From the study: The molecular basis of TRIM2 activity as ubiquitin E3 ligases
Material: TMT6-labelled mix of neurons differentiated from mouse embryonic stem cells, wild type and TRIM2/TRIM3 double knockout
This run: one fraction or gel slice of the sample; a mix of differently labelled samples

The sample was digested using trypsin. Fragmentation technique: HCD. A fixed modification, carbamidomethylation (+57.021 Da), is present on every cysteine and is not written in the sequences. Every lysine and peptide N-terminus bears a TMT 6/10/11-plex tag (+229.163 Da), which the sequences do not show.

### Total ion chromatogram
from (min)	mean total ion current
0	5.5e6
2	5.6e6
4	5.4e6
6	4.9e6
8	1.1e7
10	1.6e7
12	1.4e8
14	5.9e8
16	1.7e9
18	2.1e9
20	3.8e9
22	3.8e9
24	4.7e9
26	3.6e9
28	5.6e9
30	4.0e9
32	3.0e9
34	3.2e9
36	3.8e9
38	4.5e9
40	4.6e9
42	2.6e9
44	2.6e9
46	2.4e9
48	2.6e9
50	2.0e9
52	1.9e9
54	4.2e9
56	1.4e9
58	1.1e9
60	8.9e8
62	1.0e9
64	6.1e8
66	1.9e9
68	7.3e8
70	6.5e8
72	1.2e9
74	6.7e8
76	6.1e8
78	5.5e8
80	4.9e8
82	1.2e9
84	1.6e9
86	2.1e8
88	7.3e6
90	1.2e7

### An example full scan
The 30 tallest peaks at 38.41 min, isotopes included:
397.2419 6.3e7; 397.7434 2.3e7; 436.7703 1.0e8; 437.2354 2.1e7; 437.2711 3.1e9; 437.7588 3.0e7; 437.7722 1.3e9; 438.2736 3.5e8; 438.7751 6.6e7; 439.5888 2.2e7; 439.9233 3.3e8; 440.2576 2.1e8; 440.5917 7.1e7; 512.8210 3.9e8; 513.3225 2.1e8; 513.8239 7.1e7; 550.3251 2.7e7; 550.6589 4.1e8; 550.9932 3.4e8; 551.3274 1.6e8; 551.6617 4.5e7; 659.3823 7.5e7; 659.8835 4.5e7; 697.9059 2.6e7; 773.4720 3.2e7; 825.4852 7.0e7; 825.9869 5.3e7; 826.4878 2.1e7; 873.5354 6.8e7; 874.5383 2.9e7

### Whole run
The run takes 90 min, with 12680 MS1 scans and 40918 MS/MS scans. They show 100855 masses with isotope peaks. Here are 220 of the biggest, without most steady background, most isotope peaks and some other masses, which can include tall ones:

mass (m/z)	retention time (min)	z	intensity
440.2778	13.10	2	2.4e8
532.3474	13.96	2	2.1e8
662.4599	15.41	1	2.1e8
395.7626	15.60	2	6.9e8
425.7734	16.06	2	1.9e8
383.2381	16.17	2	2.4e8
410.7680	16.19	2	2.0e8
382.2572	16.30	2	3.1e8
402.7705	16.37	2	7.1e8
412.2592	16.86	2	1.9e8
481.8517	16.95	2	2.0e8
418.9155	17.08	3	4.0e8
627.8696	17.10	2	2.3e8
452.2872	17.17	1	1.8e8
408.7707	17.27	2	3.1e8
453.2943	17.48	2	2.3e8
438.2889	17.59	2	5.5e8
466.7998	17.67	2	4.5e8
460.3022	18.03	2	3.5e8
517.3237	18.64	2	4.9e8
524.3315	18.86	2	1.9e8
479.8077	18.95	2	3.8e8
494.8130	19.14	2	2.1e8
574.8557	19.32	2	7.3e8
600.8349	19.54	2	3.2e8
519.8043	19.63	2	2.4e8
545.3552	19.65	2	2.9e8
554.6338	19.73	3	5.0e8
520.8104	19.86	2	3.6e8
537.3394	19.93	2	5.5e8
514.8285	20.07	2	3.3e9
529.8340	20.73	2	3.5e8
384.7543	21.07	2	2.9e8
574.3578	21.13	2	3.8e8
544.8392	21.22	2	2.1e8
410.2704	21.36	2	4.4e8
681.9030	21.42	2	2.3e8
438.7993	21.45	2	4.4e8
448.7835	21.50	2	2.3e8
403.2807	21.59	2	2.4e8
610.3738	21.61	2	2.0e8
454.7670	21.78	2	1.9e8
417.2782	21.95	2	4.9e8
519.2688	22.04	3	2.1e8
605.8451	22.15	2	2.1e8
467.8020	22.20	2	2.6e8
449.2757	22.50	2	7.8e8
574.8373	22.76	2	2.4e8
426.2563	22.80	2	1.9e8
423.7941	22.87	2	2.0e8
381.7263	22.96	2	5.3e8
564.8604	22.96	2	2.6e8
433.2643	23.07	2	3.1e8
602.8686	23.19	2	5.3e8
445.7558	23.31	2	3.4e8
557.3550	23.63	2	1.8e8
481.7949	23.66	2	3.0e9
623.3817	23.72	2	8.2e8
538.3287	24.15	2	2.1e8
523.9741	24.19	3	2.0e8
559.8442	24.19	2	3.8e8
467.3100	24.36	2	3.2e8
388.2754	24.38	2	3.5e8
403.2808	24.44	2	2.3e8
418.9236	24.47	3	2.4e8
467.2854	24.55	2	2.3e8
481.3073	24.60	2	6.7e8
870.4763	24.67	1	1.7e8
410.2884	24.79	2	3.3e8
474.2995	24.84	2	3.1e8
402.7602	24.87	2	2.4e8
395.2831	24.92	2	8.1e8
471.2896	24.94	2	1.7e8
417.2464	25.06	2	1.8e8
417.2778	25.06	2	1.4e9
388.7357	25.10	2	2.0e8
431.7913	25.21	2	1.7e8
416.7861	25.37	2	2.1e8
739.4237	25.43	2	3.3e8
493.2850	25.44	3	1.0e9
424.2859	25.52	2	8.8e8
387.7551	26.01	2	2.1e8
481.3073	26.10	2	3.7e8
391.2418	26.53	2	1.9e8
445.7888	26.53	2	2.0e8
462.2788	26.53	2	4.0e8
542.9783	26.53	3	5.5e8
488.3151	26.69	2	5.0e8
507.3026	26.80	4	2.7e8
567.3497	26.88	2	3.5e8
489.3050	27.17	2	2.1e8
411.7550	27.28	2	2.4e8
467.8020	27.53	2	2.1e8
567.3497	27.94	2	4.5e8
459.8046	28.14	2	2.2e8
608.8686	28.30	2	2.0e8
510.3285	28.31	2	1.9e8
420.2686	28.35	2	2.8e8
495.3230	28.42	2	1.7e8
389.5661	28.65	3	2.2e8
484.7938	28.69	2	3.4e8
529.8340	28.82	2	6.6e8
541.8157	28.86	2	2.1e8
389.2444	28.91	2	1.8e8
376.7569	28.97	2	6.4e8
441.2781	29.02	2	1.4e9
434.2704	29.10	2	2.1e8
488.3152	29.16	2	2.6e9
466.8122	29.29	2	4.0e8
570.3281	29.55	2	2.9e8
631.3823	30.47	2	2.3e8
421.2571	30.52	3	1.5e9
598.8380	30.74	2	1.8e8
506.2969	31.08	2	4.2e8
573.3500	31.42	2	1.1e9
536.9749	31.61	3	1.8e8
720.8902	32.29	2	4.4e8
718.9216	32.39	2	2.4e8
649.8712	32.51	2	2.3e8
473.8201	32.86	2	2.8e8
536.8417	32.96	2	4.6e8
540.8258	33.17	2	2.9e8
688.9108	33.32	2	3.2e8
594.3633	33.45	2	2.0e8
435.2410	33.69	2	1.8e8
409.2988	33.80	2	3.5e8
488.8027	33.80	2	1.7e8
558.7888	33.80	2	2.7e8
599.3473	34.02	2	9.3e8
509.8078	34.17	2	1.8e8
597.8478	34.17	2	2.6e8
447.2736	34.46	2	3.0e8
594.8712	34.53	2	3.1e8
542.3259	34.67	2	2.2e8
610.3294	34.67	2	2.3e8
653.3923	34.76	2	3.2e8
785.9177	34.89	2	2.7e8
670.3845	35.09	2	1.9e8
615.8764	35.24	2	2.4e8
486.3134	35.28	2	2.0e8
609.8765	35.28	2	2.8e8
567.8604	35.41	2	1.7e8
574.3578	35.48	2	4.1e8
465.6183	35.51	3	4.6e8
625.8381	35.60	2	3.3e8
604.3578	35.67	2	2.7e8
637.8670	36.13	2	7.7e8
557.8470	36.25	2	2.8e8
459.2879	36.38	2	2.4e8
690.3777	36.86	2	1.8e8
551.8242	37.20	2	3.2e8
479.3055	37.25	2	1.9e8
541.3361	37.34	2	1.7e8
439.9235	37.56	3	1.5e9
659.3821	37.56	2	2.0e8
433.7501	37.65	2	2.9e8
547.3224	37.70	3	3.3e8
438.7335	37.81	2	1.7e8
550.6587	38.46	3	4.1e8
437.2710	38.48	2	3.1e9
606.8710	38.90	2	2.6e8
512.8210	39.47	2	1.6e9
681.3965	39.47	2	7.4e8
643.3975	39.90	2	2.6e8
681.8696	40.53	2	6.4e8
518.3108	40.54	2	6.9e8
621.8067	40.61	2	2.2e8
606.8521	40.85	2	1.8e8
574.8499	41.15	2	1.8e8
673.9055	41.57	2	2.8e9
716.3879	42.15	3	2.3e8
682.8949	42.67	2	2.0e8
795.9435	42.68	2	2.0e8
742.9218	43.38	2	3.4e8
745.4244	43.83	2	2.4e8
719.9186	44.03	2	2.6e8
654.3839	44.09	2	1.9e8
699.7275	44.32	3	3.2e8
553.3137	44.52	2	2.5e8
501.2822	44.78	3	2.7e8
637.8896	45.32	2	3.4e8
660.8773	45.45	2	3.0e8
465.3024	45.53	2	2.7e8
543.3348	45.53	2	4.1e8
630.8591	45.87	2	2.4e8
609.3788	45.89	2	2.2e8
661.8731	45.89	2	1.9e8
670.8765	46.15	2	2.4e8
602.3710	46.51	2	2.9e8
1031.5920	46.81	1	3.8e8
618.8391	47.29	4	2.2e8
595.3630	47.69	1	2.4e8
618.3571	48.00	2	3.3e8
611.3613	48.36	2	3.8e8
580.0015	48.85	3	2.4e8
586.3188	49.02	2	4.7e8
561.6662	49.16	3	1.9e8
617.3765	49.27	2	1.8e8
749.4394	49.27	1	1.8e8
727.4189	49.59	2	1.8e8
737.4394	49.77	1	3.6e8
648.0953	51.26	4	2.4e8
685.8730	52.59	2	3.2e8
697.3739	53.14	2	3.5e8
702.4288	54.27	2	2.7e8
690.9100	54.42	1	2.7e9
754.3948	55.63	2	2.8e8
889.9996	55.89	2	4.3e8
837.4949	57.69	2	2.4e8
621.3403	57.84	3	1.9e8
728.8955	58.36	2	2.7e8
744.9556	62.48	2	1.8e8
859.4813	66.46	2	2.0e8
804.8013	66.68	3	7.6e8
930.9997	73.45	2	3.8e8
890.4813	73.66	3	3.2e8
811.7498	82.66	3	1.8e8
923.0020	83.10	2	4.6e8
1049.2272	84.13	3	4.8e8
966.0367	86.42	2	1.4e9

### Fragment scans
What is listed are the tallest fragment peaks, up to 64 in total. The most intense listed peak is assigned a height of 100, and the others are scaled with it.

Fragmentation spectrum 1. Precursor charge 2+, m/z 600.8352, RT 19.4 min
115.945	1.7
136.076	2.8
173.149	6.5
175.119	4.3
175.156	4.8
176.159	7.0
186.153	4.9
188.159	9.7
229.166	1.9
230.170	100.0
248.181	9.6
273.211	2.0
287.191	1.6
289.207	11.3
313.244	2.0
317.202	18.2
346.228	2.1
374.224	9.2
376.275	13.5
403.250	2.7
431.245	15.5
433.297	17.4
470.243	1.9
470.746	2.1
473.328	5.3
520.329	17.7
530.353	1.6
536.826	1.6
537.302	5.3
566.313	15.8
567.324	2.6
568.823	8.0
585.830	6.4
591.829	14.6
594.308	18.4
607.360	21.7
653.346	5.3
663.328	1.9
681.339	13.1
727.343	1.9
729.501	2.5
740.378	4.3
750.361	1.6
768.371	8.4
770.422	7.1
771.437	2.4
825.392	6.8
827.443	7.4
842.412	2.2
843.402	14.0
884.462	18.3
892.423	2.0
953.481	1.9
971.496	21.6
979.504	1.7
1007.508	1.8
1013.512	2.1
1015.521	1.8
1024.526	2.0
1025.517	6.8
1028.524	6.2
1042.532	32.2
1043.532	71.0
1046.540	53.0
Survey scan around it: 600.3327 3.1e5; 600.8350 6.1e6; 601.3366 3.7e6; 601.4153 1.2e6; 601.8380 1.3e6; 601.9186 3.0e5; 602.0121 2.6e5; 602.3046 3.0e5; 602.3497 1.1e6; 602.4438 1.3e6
Sequence: SGGYSSGK
Match probability: 99%
From: Protein disulfide-isomerase A6 (Pdia6, Q922R8)
Interpreted peaks: 136.08 imm(Y), 230.17 cleaved tag, 289.21 a1+, 317.20 b1+, 346.23 a2+, 374.22 b2+, 376.28 y1+, 403.25 a3+, 431.25 b3+, 433.30 y2+, 520.33 y3+, 566.31 a4+, 591.83 parent-H2O++, 594.31 b4+, 607.36 y4+, 653.35 a5+, 663.33 b5-H2O+, 681.34 b5+, 740.38 a6+, 750.36 b6-H2O+, 768.37 b6+, 770.42 y5+, 825.39 b7+, 827.44 y6+, 884.46 y7+

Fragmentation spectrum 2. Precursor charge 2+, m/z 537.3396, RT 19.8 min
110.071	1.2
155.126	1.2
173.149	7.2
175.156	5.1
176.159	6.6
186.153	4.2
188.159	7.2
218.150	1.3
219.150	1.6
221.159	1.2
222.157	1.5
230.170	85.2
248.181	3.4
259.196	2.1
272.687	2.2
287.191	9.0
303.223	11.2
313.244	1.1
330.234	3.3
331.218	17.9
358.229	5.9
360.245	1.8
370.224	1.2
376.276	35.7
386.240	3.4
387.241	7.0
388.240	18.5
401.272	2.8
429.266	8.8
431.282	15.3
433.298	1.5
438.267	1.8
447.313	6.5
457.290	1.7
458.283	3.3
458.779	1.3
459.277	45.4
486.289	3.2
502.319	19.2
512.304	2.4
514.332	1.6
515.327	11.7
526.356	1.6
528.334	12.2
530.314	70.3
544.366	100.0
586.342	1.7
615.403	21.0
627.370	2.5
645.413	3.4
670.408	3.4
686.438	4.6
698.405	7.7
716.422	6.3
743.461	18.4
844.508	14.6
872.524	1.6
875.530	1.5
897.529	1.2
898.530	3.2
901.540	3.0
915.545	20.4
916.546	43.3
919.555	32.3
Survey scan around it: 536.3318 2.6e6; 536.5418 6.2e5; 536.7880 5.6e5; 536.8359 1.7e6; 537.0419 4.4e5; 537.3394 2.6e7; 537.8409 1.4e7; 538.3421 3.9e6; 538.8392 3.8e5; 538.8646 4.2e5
Sequence: TGAAPAK
Match probability: 98%
From: Dihydrolipoyllysine-residue succinyltransferase component of 2-oxoglutarate dehydrogenase complex, mitochondrial (Dlst, Q9D2G2)
Interpreted peaks: 230.17 cleaved tag, 303.22 a1+, 331.22 b1+, 360.25 a2+, 376.28 y1+, 388.24 b2+, 431.28 a3+, 447.31 y2+, 459.28 b3+, 502.32 a4+, 512.30 b4-H2O+, 526.36 y3-H2O+, 528.33 parent-H2O++, 530.31 b4+, 544.37 y3+, 615.40 y4+, 627.37 b5+, 670.41 a6+, 686.44 y5+, 698.41 b6+, 743.46 y6+

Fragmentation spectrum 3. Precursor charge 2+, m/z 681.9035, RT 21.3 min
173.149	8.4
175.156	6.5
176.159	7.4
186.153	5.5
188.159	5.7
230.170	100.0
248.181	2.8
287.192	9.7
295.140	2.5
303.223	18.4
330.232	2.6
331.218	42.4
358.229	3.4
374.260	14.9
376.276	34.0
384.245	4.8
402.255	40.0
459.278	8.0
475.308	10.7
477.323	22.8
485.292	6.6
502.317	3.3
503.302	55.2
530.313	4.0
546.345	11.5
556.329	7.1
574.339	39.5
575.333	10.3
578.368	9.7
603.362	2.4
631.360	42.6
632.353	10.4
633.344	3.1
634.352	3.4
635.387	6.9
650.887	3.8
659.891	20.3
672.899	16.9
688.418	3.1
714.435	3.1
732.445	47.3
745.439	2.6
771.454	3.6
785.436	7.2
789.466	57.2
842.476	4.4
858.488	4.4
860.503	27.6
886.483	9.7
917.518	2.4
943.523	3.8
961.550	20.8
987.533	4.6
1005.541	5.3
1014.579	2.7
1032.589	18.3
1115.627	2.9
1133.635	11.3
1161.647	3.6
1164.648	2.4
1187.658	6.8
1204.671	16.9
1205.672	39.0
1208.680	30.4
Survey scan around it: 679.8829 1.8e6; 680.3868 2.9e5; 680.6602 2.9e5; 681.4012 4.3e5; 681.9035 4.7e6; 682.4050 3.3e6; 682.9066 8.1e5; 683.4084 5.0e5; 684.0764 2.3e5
Sequence: TATAGPGTTK
Match probability: 99%
From: Microtubule-associated protein 1B (Map1b, P14873)
Interpreted peaks: 230.17 cleaved tag, 303.22 a1+, 331.22 b1+, 374.26 a2+, 376.28 y1+, 384.25 b2-H2O+, 402.26 b2+, 475.31 a3+, 477.32 y2+, 485.29 b3-H2O+, 503.30 b3+, 546.35 a4+, 556.33 b4-H2O+, 574.34 b4+, 578.37 y3+, 603.36 a5+, 631.36 b5+, 635.39 y4+, 672.90 parent-H2O++, 714.44 y5-H2O+, 732.45 y5+, 771.45 y6-H2O+, 785.44 b7+, 789.47 y6+, 858.49 a8+, 860.50 y7+, 886.48 b8+, 961.55 y8+, 987.53 b9+, 1014.58 y9-H2O+, 1032.59 y9+

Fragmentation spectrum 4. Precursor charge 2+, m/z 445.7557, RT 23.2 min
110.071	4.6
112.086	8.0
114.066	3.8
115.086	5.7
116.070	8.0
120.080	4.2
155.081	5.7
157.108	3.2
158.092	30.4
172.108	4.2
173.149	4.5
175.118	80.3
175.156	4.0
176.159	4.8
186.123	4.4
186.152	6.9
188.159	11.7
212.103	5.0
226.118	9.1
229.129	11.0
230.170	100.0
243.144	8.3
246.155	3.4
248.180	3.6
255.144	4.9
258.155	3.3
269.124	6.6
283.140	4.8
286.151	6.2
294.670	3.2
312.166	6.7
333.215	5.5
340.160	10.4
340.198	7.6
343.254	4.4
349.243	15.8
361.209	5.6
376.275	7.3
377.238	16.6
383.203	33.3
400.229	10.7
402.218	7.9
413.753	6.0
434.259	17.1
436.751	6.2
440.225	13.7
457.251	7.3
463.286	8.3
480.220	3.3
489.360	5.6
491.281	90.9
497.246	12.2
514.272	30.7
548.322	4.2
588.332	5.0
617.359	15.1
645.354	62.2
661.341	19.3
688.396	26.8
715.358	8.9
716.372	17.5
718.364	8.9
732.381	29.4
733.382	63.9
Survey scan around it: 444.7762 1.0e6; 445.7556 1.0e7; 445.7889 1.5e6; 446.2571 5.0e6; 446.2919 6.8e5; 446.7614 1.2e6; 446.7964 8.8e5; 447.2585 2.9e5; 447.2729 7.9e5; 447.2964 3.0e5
Sequence: FGGPGAR
Match probability: 99%
From: Small ribosomal subunit protein uS9 (Rps16, P14131)
Interpreted peaks: 112.09 imm(R-NH3), 120.08 imm(F), 155.08 internal GP, 157.11 y1-H2O+, 158.09 y1-NH3+, 175.12 y1+, 212.10 internal GGP, 226.12 internal PGA, 229.13 y5++, 230.17 cleaved tag, 246.16 y2+, 269.12 internal GGPG, 283.14 internal GPGA, 286.15 y3-NH3+, 349.24 a1+, 377.24 b1+, 383.20 y4-NH3+, 400.23 y4+, 434.26 b2+, 436.75 parent-H2O++, 440.23 y5-NH3+, 457.25 y5+, 463.29 a3+, 491.28 b3+, 497.25 y6-NH3+, 514.27 y6+, 588.33 b4+, 617.36 a5+, 645.35 b5+

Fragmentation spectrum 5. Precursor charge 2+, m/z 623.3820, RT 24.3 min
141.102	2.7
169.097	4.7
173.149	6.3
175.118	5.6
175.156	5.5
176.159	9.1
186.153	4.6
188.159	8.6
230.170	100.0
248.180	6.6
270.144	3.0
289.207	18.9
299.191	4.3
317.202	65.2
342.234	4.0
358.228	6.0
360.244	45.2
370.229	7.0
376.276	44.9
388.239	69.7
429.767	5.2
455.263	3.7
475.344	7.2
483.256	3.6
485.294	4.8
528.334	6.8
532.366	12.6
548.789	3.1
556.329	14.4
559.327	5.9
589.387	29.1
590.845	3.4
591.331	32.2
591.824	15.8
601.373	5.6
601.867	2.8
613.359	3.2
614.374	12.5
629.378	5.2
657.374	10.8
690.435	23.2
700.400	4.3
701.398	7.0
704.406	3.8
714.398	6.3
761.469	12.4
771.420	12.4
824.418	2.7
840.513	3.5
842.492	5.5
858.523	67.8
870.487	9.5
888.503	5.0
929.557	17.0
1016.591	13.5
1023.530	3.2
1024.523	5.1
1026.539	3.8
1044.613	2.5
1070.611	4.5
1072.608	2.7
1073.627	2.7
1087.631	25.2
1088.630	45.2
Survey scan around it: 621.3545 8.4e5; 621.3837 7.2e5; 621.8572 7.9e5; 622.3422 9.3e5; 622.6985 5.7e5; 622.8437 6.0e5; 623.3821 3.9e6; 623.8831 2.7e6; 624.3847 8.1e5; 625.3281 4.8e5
Sequence: SAPATGGVK
Match probability: 99%
From: Histone H3.2 (H3c2, P84228) (or a close relative)
Interpreted peaks: 141.10 internal AP-CO, 169.10 internal AP, 230.17 cleaved tag, 270.14 internal PAT, 289.21 a1+, 317.20 b1+, 360.24 a2+, 370.23 b2-H2O+, 376.28 y1+, 388.24 b2+, 429.77 y7++, 475.34 y2+, 483.26 internal PATGGV, 485.29 b3+, 528.33 a4+, 532.37 y3+, 556.33 b4+, 589.39 y4+, 614.37 parent-H2O++, 629.38 a5+, 657.37 b5+, 690.44 y5+, 714.40 b6+, 761.47 y6+, 771.42 b7+, 840.51 y7-H2O+, 842.49 a8+, 858.52 y7+, 870.49 b8+, 929.56 y8+

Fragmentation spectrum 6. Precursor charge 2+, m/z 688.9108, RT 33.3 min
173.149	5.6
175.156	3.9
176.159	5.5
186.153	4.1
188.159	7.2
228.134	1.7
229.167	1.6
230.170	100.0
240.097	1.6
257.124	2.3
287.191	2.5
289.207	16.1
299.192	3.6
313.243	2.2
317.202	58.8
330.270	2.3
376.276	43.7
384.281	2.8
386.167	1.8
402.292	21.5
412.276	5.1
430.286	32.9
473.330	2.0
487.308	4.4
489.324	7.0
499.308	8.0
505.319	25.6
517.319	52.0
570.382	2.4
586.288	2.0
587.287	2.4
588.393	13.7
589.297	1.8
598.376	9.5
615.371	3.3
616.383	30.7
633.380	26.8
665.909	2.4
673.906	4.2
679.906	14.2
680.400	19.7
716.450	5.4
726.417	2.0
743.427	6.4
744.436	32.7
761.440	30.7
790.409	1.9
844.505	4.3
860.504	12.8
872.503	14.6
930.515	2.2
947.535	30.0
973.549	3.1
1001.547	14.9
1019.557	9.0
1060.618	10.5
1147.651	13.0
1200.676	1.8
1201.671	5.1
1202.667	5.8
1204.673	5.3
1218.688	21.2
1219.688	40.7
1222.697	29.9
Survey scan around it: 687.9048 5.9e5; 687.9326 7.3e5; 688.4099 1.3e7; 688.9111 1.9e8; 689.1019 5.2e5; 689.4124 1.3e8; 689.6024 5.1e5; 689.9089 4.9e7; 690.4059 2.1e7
Sequence: SISVQQEK
Match probability: 99%
From: ATP synthase peripheral stalk subunit b, mitochondrial (Atp5pb, Q9CQQ7)
Interpreted peaks: 228.13 internal VQ, 230.17 cleaved tag, 257.12 internal QQ, 289.21 a1+, 317.20 b1+, 376.28 y1+, 386.17 internal QQE, 402.29 a2+, 412.28 b2-H2O+, 430.29 b2+, 487.31 y2-H2O+, 489.32 a3+, 499.31 b3-H2O+, 505.32 y2+, 517.32 b3+, 588.39 a4+, 598.38 b4-H2O+, 615.37 y3-H2O+, 616.38 b4+, 633.38 y3+, 679.91 parent-H2O++, 680.40 parent-NH3++, 743.43 y4-H2O+, 761.44 y4+, 844.51 a6+, 860.50 y5+, 872.50 b6+, 930.52 y6-NH3+, 947.54 y6+, 973.55 a7+, 1001.55 b7+, 1060.62 y7+

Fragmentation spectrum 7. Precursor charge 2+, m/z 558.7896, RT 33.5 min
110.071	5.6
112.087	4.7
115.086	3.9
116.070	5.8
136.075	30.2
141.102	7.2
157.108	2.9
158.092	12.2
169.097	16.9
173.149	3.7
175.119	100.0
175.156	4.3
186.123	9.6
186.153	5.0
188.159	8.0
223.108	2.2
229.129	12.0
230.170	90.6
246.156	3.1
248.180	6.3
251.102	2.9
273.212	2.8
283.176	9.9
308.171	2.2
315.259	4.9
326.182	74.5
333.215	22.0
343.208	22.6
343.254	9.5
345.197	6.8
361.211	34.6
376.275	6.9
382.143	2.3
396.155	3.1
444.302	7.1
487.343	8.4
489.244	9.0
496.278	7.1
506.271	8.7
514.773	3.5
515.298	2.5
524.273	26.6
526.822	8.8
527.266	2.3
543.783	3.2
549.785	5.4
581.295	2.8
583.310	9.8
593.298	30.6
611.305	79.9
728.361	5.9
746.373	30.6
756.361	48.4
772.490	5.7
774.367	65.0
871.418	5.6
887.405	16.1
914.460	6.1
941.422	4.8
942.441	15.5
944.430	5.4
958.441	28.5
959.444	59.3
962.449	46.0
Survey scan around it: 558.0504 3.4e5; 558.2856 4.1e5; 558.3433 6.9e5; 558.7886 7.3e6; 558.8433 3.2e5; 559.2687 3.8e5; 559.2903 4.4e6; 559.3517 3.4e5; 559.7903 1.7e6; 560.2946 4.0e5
Sequence: MYSYPAR
Match probability: 99%
From: Heterogeneous nuclear ribonucleoproteins C1/C2 (Hnrnpc, Q9Z204)
Interpreted peaks: 112.09 imm(R-NH3), 136.08 imm(Y), 141.10 internal PA-CO, 157.11 y1-H2O+, 158.09 y1-NH3+, 169.10 internal PA, 175.12 y1+, 223.11 internal YS-CO, 229.13 y2-NH3+, 230.17 cleaved tag, 246.16 y2+, 251.10 internal YS, 326.18 y3-NH3+, 333.22 a1+, 343.21 y3+, 361.21 b1+, 489.24 y4-NH3+, 496.28 a2+, 506.27 y4+, 524.27 b2+, 549.79 parent-H2O++, 583.31 a3+, 593.30 y5+, 611.31 b3+, 746.37 a4+, 756.36 y6+, 774.37 b4+, 871.42 b5+

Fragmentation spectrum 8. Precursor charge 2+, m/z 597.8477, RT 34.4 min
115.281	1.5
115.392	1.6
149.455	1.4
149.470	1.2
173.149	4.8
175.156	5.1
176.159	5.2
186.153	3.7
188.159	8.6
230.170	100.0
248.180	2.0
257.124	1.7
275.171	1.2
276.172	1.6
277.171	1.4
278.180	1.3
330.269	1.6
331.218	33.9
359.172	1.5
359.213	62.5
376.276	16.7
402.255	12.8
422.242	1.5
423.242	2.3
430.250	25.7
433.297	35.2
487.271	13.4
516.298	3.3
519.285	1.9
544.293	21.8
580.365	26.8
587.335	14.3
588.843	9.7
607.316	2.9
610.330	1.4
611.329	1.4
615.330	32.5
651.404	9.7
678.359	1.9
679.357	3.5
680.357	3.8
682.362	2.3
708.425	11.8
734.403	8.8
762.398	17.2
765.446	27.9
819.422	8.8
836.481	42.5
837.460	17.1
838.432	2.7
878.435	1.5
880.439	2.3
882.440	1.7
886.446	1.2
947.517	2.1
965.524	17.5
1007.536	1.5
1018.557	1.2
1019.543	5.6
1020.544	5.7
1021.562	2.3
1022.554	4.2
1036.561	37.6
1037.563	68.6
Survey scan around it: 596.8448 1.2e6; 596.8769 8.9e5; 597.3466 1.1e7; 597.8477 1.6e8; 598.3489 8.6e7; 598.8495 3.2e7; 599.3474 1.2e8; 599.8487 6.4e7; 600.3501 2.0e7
Sequence: EAGGAFGK
Match probability: 99%
From: ATPase inhibitor, mitochondrial (Atp5if1, O35143)
Interpreted peaks: 230.17 cleaved tag, 257.12 internal AGGA, 331.22 a1+, 359.21 b1+, 376.28 y1+, 402.26 a2+, 430.25 b2+, 433.30 y2+, 487.27 b3+, 516.30 a4+, 544.29 b4+, 580.37 y3+, 587.34 a5+, 588.84 parent-H2O++, 615.33 b5+, 651.40 y4+, 708.43 y5+, 734.40 a6+, 762.40 b6+, 765.45 y6+, 819.42 b7+, 836.48 y7+

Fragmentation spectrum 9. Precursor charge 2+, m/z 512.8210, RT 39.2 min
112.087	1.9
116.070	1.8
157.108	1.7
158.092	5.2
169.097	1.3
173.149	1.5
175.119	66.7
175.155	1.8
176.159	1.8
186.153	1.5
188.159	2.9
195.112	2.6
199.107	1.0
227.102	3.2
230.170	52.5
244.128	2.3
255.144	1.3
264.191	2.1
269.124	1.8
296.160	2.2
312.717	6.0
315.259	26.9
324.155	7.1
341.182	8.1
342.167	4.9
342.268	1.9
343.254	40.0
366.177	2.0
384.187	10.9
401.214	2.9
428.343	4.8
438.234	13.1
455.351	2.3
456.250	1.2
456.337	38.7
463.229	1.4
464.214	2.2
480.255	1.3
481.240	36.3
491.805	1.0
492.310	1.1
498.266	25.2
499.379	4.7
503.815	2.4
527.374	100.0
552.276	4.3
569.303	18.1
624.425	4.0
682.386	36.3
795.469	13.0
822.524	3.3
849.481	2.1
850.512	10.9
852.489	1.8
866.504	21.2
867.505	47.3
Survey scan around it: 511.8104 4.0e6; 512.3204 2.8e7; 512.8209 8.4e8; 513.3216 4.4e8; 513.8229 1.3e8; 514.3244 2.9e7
Sequence: IIAPPER
Match probability: 95%
From: Actin, cytoplasmic 1 (Actb, P60710) (or a close relative)
Interpreted peaks: 112.09 imm(R-NH3), 157.11 y1-H2O+, 158.09 y1-NH3+, 169.10 internal AP, 175.12 y1+, 195.11 internal PP, 199.11 internal PE-CO, 227.10 internal PE, 230.17 cleaved tag, 315.26 a1+, 324.16 internal PPE, 343.25 b1+, 384.19 y3-NH3+, 401.21 y3+, 428.34 a2+, 456.34 b2+, 480.26 y4-H2O+, 481.24 y4-NH3+, 498.27 y4+, 499.38 a3+, 503.82 parent-H2O++, 527.37 b3+, 552.28 y5-NH3+, 569.30 y5+, 624.43 b4+, 682.39 y6+

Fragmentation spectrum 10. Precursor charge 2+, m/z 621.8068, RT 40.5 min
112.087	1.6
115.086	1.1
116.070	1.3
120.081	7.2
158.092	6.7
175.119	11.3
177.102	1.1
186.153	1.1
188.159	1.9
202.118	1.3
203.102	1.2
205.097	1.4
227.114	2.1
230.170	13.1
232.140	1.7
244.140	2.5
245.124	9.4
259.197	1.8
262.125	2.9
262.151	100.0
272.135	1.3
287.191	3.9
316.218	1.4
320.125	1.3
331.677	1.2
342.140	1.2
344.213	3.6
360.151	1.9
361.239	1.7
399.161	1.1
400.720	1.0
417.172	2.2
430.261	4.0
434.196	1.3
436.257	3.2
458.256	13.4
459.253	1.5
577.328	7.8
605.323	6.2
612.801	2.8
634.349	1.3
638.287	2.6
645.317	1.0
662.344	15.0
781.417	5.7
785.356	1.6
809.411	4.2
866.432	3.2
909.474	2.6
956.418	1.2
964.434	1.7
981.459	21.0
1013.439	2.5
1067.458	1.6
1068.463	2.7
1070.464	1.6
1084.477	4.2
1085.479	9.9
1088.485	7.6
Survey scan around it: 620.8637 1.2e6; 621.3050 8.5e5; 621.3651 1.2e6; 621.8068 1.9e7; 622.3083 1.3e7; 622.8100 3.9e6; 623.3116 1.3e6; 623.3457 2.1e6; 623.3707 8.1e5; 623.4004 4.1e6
Sequence: GGNFGFGDSR
Match probability: 99%
From: Heterogeneous nuclear ribonucleoproteins A2/B1 (Hnrnpa2b1, O88569)
Interpreted peaks: 112.09 imm(R-NH3), 120.08 imm(F), 158.09 y1-NH3+, 175.12 y1+, 177.10 internal FG-CO, 205.10 internal FG, 230.17 cleaved tag, 244.14 y2-H2O+, 245.12 y2-NH3+, 259.20 a1+, 262.15 y2+, 287.19 b1+, 316.22 a2+, 320.13 internal FGD, 344.21 b2+, 360.15 y3-NH3+, 417.17 y4-NH3+, 430.26 a3+, 434.20 y4+, 458.26 b3+, 577.33 a4+, 605.32 b4+, 612.80 parent-H2O++, 634.35 a5+, 638.29 y6+, 645.32 b5-NH3+, 662.34 b5+, 781.42 a6+, 785.36 y7+, 809.41 b6+, 866.43 b7+, 956.42 y9+, 964.43 b8-NH3+, 981.46 b8+

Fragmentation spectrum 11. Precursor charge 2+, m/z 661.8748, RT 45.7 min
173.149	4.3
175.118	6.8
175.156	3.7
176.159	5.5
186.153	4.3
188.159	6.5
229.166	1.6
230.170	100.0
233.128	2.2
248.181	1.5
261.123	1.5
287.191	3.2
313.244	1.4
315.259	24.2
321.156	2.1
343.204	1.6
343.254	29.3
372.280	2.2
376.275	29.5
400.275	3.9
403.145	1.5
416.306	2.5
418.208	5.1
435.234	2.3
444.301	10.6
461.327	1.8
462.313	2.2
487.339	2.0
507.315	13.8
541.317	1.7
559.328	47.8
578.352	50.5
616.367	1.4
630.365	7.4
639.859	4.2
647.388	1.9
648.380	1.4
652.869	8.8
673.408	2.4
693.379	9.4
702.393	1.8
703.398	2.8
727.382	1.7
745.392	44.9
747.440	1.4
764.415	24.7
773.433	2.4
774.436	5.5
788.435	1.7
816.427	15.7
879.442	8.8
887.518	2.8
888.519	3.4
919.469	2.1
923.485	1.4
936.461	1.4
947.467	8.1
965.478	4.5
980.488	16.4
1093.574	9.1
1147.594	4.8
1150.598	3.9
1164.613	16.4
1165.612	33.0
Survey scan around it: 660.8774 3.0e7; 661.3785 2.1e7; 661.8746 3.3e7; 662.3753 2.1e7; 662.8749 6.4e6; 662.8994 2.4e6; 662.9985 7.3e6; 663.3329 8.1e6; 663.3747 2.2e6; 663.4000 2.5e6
Sequence: LTDADAMK
Match probability: 99%
From: ATP synthase F(1) complex subunit alpha, mitochondrial (Atp5f1a, Q03265)
Interpreted peaks: 230.17 cleaved tag, 315.26 a1+, 343.25 b1+, 376.28 y1+, 403.15 internal TDAD, 416.31 a2+, 444.30 b2+, 507.32 y2+, 541.32 b3-H2O+, 559.33 b3+, 578.35 y3+, 630.37 b4+, 652.87 parent-H2O++, 693.38 y4+, 727.38 b5-H2O+, 745.39 b5+, 764.42 y5+, 788.44 a6+, 816.43 b6+, 879.44 y6+, 919.47 a7+, 947.47 b7+, 980.49 y7+

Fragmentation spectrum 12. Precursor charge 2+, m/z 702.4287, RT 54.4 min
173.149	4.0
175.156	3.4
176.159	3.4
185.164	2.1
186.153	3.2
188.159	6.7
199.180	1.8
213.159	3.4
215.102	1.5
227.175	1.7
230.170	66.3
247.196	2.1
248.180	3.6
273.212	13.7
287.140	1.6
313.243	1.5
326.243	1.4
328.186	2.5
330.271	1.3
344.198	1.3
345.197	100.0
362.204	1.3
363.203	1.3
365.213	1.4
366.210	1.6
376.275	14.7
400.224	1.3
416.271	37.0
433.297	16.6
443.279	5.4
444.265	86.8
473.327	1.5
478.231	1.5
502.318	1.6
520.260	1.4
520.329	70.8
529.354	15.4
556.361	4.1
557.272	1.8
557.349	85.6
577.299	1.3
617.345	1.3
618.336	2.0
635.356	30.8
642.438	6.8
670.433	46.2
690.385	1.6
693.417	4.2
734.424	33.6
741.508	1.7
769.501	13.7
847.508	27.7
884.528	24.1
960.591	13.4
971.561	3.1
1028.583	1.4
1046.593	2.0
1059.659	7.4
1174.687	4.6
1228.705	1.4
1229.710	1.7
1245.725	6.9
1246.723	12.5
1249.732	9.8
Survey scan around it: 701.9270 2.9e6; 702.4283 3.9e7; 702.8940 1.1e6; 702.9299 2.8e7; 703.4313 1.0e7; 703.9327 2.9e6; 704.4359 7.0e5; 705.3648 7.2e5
Sequence: DVIIVDSGK
Match probability: 99%
From: Peptidyl-prolyl cis-trans isomerase B (Ppib, P24369)
Interpreted peaks: 185.16 internal VI-CO, 199.18 internal II-CO, 213.16 internal VI, 215.10 internal VD, 227.18 internal II, 230.17 cleaved tag, 326.24 internal VII, 328.19 internal IVD, 345.20 b1+, 376.28 y1+, 416.27 a2+, 433.30 y2+, 444.27 b2+, 502.32 y3-H2O+, 520.33 y3+, 529.35 a3+, 557.35 b3+, 617.35 y4-H2O+, 618.34 y4-NH3+, 635.36 y4+, 642.44 a4+, 670.43 b4+, 693.42 parent-H2O++, 734.42 y5+, 741.51 a5+, 769.50 b5+, 847.51 y6+, 884.53 b6+, 960.59 y7+, 971.56 b7+, 1028.58 b8+, 1059.66 y8+

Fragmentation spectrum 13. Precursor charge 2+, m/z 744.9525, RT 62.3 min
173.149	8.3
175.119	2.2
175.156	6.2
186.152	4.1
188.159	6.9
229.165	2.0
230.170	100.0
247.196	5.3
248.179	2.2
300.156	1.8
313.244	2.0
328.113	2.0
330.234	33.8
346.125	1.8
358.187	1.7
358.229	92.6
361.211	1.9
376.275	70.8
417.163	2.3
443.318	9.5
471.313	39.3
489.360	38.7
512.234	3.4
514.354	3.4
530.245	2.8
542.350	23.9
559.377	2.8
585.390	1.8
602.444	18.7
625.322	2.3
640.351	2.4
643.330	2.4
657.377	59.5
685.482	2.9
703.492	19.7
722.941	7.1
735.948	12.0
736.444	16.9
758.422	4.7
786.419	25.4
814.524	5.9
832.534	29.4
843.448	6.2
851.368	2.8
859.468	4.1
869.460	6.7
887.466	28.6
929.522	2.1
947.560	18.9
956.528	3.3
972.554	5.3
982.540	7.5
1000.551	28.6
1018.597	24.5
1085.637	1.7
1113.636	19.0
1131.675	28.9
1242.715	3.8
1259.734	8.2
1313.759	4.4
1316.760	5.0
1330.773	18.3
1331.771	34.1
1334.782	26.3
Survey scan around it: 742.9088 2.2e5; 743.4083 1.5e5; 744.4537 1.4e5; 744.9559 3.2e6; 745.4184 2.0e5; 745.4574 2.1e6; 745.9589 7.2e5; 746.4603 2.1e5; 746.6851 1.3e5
Sequence: QLADETLLK
Match probability: 99%
From: Lamin-B1 (Lmnb1, P14733)
Interpreted peaks: 230.17 cleaved tag, 300.16 internal LAD, 328.11 internal DET-H2O, 330.23 a1+, 346.13 internal DET, 358.23 b1+, 376.28 y1+, 417.16 internal ADET, 443.32 a2+, 471.31 b2+, 489.36 y2+, 514.35 a3+, 542.35 b3+, 602.44 y3+, 640.35 b4-NH3+, 657.38 b4+, 685.48 y4-H2O+, 703.49 y4+, 735.95 parent-H2O++, 736.44 parent-NH3++, 758.42 a5+, 786.42 b5+, 814.52 y5-H2O+, 832.53 y5+, 859.47 a6+, 869.46 b6-H2O+, 887.47 b6+, 947.56 y6+, 972.55 a7+, 982.54 b7-H2O+, 1000.55 b7+, 1018.60 y7+, 1085.64 a8+, 1113.64 b8+, 1131.68 y8+

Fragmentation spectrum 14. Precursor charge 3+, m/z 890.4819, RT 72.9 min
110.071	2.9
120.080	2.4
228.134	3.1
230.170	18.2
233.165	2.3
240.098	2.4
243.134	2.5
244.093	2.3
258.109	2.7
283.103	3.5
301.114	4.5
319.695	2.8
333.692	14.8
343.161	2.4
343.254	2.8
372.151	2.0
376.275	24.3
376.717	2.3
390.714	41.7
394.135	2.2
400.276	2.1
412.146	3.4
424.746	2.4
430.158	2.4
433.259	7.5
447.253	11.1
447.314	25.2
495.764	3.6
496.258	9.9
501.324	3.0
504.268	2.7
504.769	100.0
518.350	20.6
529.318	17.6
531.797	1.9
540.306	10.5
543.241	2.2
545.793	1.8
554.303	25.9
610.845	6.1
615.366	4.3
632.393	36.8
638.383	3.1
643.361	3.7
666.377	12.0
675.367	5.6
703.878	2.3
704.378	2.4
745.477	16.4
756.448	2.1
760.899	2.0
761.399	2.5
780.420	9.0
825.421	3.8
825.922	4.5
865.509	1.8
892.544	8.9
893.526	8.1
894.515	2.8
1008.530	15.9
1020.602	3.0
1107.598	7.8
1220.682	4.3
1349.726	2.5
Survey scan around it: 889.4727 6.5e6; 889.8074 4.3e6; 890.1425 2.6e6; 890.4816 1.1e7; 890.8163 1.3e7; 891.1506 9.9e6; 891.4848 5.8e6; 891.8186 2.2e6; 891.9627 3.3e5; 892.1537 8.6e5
Sequence: LGEHNIDVLEGNEQFINAAK
Match probability: 99%
From: Trypsin (P00761, Sus scrofa), a common contaminant
Interpreted peaks: 110.07 imm(H), 120.08 imm(F), 228.13 internal NI, 230.17 cleaved tag, 240.10 internal EQ-H2O, 243.13 internal LE, 244.09 internal NE, 258.11 internal EQ, 283.10 internal EGN-H2O, 301.11 internal EGN, 333.69 b4++, 343.16 internal NID, 343.25 b1+, 372.15 internal NEQ, 376.28 y1+, 390.71 b5++, 400.28 b2+, 430.16 internal EGNE, 447.25 b6++, 447.31 y2+, 495.76 b7-H2O++, 496.26 b7-NH3++, 501.32 a3+, 504.77 b7++, 518.35 y3+, 529.32 b3+, 545.79 b8-NH3++, 554.30 b8++, 610.85 b9++, 615.37 y4-NH3+, 632.39 y4+, 638.38 a4+, 666.38 b4+, 675.37 b10++, 703.88 b11++, 704.38 b11++ 13C, 745.48 y5+, 760.90 b12++, 761.40 b12++ 13C, 780.42 b5+, 825.42 b13++, 825.92 b13++ 13C, 892.54 y6+, 1008.53 b7+, 1020.60 y7+, 1107.60 b8+, 1220.68 b9+, 1349.73 b10+

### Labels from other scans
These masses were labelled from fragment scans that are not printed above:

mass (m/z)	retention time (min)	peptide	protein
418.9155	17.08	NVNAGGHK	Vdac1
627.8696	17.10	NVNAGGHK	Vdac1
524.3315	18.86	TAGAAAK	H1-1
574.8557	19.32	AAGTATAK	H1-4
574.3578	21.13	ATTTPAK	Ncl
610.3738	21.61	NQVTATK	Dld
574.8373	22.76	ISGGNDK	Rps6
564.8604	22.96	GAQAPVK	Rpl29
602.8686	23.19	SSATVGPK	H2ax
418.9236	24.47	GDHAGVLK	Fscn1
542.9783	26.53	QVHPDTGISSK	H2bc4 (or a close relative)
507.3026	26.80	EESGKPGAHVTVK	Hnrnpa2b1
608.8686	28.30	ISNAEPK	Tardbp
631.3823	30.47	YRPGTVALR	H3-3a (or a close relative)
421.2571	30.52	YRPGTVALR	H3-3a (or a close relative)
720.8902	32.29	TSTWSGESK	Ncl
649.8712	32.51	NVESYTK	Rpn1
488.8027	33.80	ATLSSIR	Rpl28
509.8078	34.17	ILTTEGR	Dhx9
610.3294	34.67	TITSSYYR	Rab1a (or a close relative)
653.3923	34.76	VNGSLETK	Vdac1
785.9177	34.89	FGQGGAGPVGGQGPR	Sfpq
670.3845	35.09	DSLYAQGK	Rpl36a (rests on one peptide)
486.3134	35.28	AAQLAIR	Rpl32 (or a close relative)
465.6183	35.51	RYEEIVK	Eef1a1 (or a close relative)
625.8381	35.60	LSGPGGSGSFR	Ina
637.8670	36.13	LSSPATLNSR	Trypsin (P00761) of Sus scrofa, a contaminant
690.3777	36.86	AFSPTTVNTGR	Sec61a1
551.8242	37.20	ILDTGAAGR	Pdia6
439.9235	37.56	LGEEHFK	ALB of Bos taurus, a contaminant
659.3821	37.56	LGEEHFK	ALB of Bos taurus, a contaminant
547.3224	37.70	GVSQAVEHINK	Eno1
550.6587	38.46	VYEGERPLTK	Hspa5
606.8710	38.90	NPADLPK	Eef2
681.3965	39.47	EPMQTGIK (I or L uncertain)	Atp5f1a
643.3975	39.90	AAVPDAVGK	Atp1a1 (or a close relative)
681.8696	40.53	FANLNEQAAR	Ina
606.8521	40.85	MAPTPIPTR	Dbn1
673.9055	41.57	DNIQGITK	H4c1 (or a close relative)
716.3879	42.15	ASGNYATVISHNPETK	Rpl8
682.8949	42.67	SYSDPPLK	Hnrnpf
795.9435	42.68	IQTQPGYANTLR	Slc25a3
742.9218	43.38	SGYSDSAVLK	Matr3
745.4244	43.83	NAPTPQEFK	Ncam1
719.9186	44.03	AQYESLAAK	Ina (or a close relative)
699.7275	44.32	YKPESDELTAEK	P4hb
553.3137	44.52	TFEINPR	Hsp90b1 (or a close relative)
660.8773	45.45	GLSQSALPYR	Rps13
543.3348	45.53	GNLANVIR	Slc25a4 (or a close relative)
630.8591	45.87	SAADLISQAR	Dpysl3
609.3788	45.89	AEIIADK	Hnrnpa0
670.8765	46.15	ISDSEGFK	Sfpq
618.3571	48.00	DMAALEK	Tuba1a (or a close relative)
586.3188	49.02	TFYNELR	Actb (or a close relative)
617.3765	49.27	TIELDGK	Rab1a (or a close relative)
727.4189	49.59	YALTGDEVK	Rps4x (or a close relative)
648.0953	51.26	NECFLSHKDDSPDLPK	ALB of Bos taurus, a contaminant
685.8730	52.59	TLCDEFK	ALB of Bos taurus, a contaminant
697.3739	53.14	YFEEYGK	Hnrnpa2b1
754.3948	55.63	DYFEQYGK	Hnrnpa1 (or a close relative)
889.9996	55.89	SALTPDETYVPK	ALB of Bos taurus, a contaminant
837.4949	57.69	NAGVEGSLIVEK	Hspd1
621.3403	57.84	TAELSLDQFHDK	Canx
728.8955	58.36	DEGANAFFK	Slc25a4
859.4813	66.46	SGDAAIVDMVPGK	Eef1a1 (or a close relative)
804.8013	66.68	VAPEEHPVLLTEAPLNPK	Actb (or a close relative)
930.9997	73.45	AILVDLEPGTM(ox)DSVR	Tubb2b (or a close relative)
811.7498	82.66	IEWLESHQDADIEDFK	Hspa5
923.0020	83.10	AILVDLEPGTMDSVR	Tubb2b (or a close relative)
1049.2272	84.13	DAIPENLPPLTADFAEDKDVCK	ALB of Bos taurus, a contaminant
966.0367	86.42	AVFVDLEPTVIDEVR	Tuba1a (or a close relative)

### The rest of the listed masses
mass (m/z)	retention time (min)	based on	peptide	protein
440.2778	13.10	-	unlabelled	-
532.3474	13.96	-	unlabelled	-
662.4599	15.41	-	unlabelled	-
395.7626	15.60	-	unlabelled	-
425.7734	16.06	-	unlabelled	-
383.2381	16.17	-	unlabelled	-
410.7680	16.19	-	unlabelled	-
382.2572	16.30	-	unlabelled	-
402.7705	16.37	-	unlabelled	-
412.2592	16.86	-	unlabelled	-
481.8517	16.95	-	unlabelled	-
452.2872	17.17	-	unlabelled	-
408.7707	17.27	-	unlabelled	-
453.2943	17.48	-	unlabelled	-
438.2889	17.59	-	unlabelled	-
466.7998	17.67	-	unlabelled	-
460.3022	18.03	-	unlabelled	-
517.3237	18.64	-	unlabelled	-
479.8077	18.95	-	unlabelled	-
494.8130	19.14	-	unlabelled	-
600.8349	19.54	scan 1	SGGYSSGK	Pdia6
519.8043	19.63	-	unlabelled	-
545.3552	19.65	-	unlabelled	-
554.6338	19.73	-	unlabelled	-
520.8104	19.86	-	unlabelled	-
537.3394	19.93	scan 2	TGAAPAK	Dlst
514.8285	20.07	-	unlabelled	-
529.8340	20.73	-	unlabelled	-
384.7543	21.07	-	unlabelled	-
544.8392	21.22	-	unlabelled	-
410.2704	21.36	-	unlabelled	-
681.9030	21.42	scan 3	TATAGPGTTK	Map1b
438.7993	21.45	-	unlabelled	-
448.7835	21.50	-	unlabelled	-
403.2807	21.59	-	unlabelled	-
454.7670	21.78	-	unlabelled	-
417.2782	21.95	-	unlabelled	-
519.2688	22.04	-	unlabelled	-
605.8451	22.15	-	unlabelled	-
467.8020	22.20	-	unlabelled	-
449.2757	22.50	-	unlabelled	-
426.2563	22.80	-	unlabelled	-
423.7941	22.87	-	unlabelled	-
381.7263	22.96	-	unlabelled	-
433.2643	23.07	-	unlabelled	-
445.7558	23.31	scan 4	FGGPGAR	Rps16
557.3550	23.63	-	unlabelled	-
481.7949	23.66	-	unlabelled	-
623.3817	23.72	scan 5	SAPATGGVK	H3c2 (or a close relative)
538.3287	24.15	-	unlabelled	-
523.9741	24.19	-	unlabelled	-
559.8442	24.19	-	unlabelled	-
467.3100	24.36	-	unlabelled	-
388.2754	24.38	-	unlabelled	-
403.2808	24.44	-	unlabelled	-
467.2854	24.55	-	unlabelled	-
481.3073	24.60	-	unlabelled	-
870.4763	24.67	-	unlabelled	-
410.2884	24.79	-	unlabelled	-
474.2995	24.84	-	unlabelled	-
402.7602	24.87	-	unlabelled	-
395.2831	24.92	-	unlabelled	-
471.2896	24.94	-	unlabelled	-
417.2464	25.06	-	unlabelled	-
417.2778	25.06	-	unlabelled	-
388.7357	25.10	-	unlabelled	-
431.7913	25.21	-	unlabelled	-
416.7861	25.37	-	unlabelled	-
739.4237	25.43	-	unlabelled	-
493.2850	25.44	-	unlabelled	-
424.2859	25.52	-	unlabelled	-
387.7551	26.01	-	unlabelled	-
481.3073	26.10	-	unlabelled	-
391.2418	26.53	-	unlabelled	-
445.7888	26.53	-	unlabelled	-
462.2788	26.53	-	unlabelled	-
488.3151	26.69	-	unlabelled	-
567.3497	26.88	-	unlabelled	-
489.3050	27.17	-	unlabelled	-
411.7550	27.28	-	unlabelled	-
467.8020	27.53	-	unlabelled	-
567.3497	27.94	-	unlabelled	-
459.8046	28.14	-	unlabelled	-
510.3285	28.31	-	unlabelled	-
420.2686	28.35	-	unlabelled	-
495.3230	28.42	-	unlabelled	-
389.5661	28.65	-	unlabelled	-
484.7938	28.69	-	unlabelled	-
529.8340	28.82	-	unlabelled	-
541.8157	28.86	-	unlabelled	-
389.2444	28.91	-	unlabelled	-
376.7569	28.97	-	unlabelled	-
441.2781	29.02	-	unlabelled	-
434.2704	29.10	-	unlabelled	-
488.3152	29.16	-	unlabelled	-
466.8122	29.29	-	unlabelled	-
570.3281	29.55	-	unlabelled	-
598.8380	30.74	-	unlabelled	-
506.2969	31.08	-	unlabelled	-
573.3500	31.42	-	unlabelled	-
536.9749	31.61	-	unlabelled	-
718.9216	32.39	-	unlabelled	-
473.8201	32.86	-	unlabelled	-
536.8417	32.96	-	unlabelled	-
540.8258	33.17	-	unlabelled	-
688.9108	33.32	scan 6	SISVQQEK	Atp5pb
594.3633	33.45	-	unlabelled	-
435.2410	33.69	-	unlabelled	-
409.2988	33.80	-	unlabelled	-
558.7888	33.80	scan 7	MYSYPAR	Hnrnpc
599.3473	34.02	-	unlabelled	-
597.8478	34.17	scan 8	EAGGAFGK	Atp5if1
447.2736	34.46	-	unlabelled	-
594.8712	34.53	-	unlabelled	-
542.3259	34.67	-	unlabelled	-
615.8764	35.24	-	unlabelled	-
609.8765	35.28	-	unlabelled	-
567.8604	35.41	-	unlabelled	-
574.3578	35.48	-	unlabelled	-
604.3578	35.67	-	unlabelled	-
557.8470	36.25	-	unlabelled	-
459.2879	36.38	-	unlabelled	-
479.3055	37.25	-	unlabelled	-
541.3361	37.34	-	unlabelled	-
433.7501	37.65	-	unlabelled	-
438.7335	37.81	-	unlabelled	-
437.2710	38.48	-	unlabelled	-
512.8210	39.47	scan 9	IIAPPER	Actb (or a close relative)
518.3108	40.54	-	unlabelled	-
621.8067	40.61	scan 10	GGNFGFGDSR	Hnrnpa2b1
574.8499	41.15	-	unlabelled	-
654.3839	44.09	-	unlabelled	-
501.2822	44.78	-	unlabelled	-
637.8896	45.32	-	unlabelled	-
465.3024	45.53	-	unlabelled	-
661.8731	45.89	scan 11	LTDADAMK	Atp5f1a
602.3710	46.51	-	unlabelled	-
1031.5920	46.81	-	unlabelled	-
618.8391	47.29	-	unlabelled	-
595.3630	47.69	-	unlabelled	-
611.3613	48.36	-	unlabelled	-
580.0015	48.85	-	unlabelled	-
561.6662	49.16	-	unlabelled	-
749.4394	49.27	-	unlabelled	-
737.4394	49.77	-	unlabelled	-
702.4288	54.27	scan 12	DVIIVDSGK	Ppib
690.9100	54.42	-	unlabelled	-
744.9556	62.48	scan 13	QLADETLLK	Lmnb1
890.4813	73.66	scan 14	LGEHNIDVLEGNEQFINAAK	Trypsin (P00761) of Sus scrofa, a contaminant

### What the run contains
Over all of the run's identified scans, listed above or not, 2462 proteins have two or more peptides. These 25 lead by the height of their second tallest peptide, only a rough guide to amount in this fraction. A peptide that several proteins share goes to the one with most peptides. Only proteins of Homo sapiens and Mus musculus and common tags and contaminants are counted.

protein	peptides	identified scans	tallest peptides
Albumin (ALB, P02769, Bos taurus), a common contaminant	65	105	2.5e9 1.5e9 4.8e8
Actin, cytoplasmic 1 (Actb, P60710) (or a close relative)	31	71	1.6e9 7.6e8 4.7e8
Histone H3.3 (H3-3a, P84244) (or a close relative)	9	18	1.5e9 7.5e8 1.3e8
Nucleolin (Ncl, P09405)	19	26	4.4e8 3.8e8 1.4e8
Tubulin alpha-1A chain (Tuba1a, P68369) (or a close relative)	31	48	1.4e9 3.3e8 8.9e7
Alpha-internexin (Ina, P46660)	11	13	6.4e8 3.3e8 2.6e8
Trypsin (P00761, Sus scrofa), a common contaminant	8	26	7.7e8 3.2e8 1.9e7
Protein disulfide-isomerase A6 (Pdia6, Q922R8)	10	13	3.2e8 3.2e8 1.4e8
Heterogeneous nuclear ribonucleoproteins A2/B1 (Hnrnpa2b1, O88569)	20	25	3.5e8 2.7e8 2.2e8
ADP/ATP translocase 1 (Slc25a4, P48962)	14	19	4.1e8 2.7e8 9.2e7
Splicing factor, proline- and glutamine-rich (Sfpq, Q8VIJ6)	13	22	2.7e8 2.4e8 1.3e8
Non-selective voltage-gated ion channel VDAC1 (Vdac1, Q60932)	9	16	3.2e8 2.3e8 7.0e7
Elongation factor 1-alpha 1 (Eef1a1, P10126) (or a close relative)	19	24	4.6e8 2.0e8 4.8e7
TAR DNA-binding protein 43 (Tardbp, Q921F2)	5	6	2.1e8 2.0e8 8.6e6
Endoplasmic reticulum chaperone BiP (Hspa5, P20029)	28	46	4.1e8 1.9e8 1.8e8
ATP synthase F(1) complex subunit alpha, mitochondrial (Atp5f1a, Q03265)	24	39	7.4e8 1.9e8 1.2e8
Ras-related protein Rab-1A (Rab1a, P62821)	8	13	2.3e8 1.8e8 1.5e8
Microtubule-associated protein 1B (Map1b, P14873)	37	43	2.3e8 1.7e8 5.9e7
Heterogeneous nuclear ribonucleoprotein U (Hnrnpu, Q8VEK3)	20	26	1.7e8 1.6e8 1.5e8
Tubulin beta-2B chain (Tubb2b, Q9CWF2)	35	67	4.6e8 1.3e8 6.4e7
Heat shock protein HSP 90-beta (Hsp90ab1, P11499)	28	43	1.9e8 1.3e8 1.1e8
Dihydropyrimidinase-related protein 3 (Dpysl3, Q62188)	25	41	2.4e8 1.3e8 8.1e7
Protein disulfide-isomerase A4 (Pdia4, P08003)	13	14	1.4e8 1.3e8 4.4e7
Lamin-B1 (Lmnb1, P14733)	36	43	1.8e8 1.2e8 2.4e7
Spliceosome RNA helicase Ddx39b (Ddx39b, Q9Z1N5)	12	20	1.4e8 1.2e8 8.3e7

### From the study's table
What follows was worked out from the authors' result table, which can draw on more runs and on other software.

Title: Proteome of Trim2/Trim3 double-knockout versus wild-type mouse embryonic stem cell-derived neurons

Mouse embryonic stem cells, either wild type or lacking both Trim2 and Trim3, were differentiated into neurons and their soluble proteomes were compared. TRIM2 and TRIM3 are closely related TRIM-NHL E3 ubiquitin ligases. TRIM2 is highly expressed in neurons, especially Purkinje cells, and contributes to neuronal development and homeostasis. The knockout group combines two independently derived clones.

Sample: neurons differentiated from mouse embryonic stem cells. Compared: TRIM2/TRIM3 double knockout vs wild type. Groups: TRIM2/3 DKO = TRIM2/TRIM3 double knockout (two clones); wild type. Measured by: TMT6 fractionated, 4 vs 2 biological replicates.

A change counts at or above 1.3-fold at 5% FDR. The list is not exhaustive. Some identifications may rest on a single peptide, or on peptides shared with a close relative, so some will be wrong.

Of 7980 proteins compared, none was higher and 1 lower in “TRIM2/3 DKO” than in “wild type”.

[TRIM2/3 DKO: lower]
Trim3 [Q3TDT0]: 3.6x, 4/4 agree.

Trim3 is the one protein that passes the test as lower, as expected from the knockout. Trim2 itself shows only a modest decrease that is not significant, possibly because residual or truncated products are still detected. The four knockout replicates come from two clones, so they are repeats from fewer independent lines than the count suggests.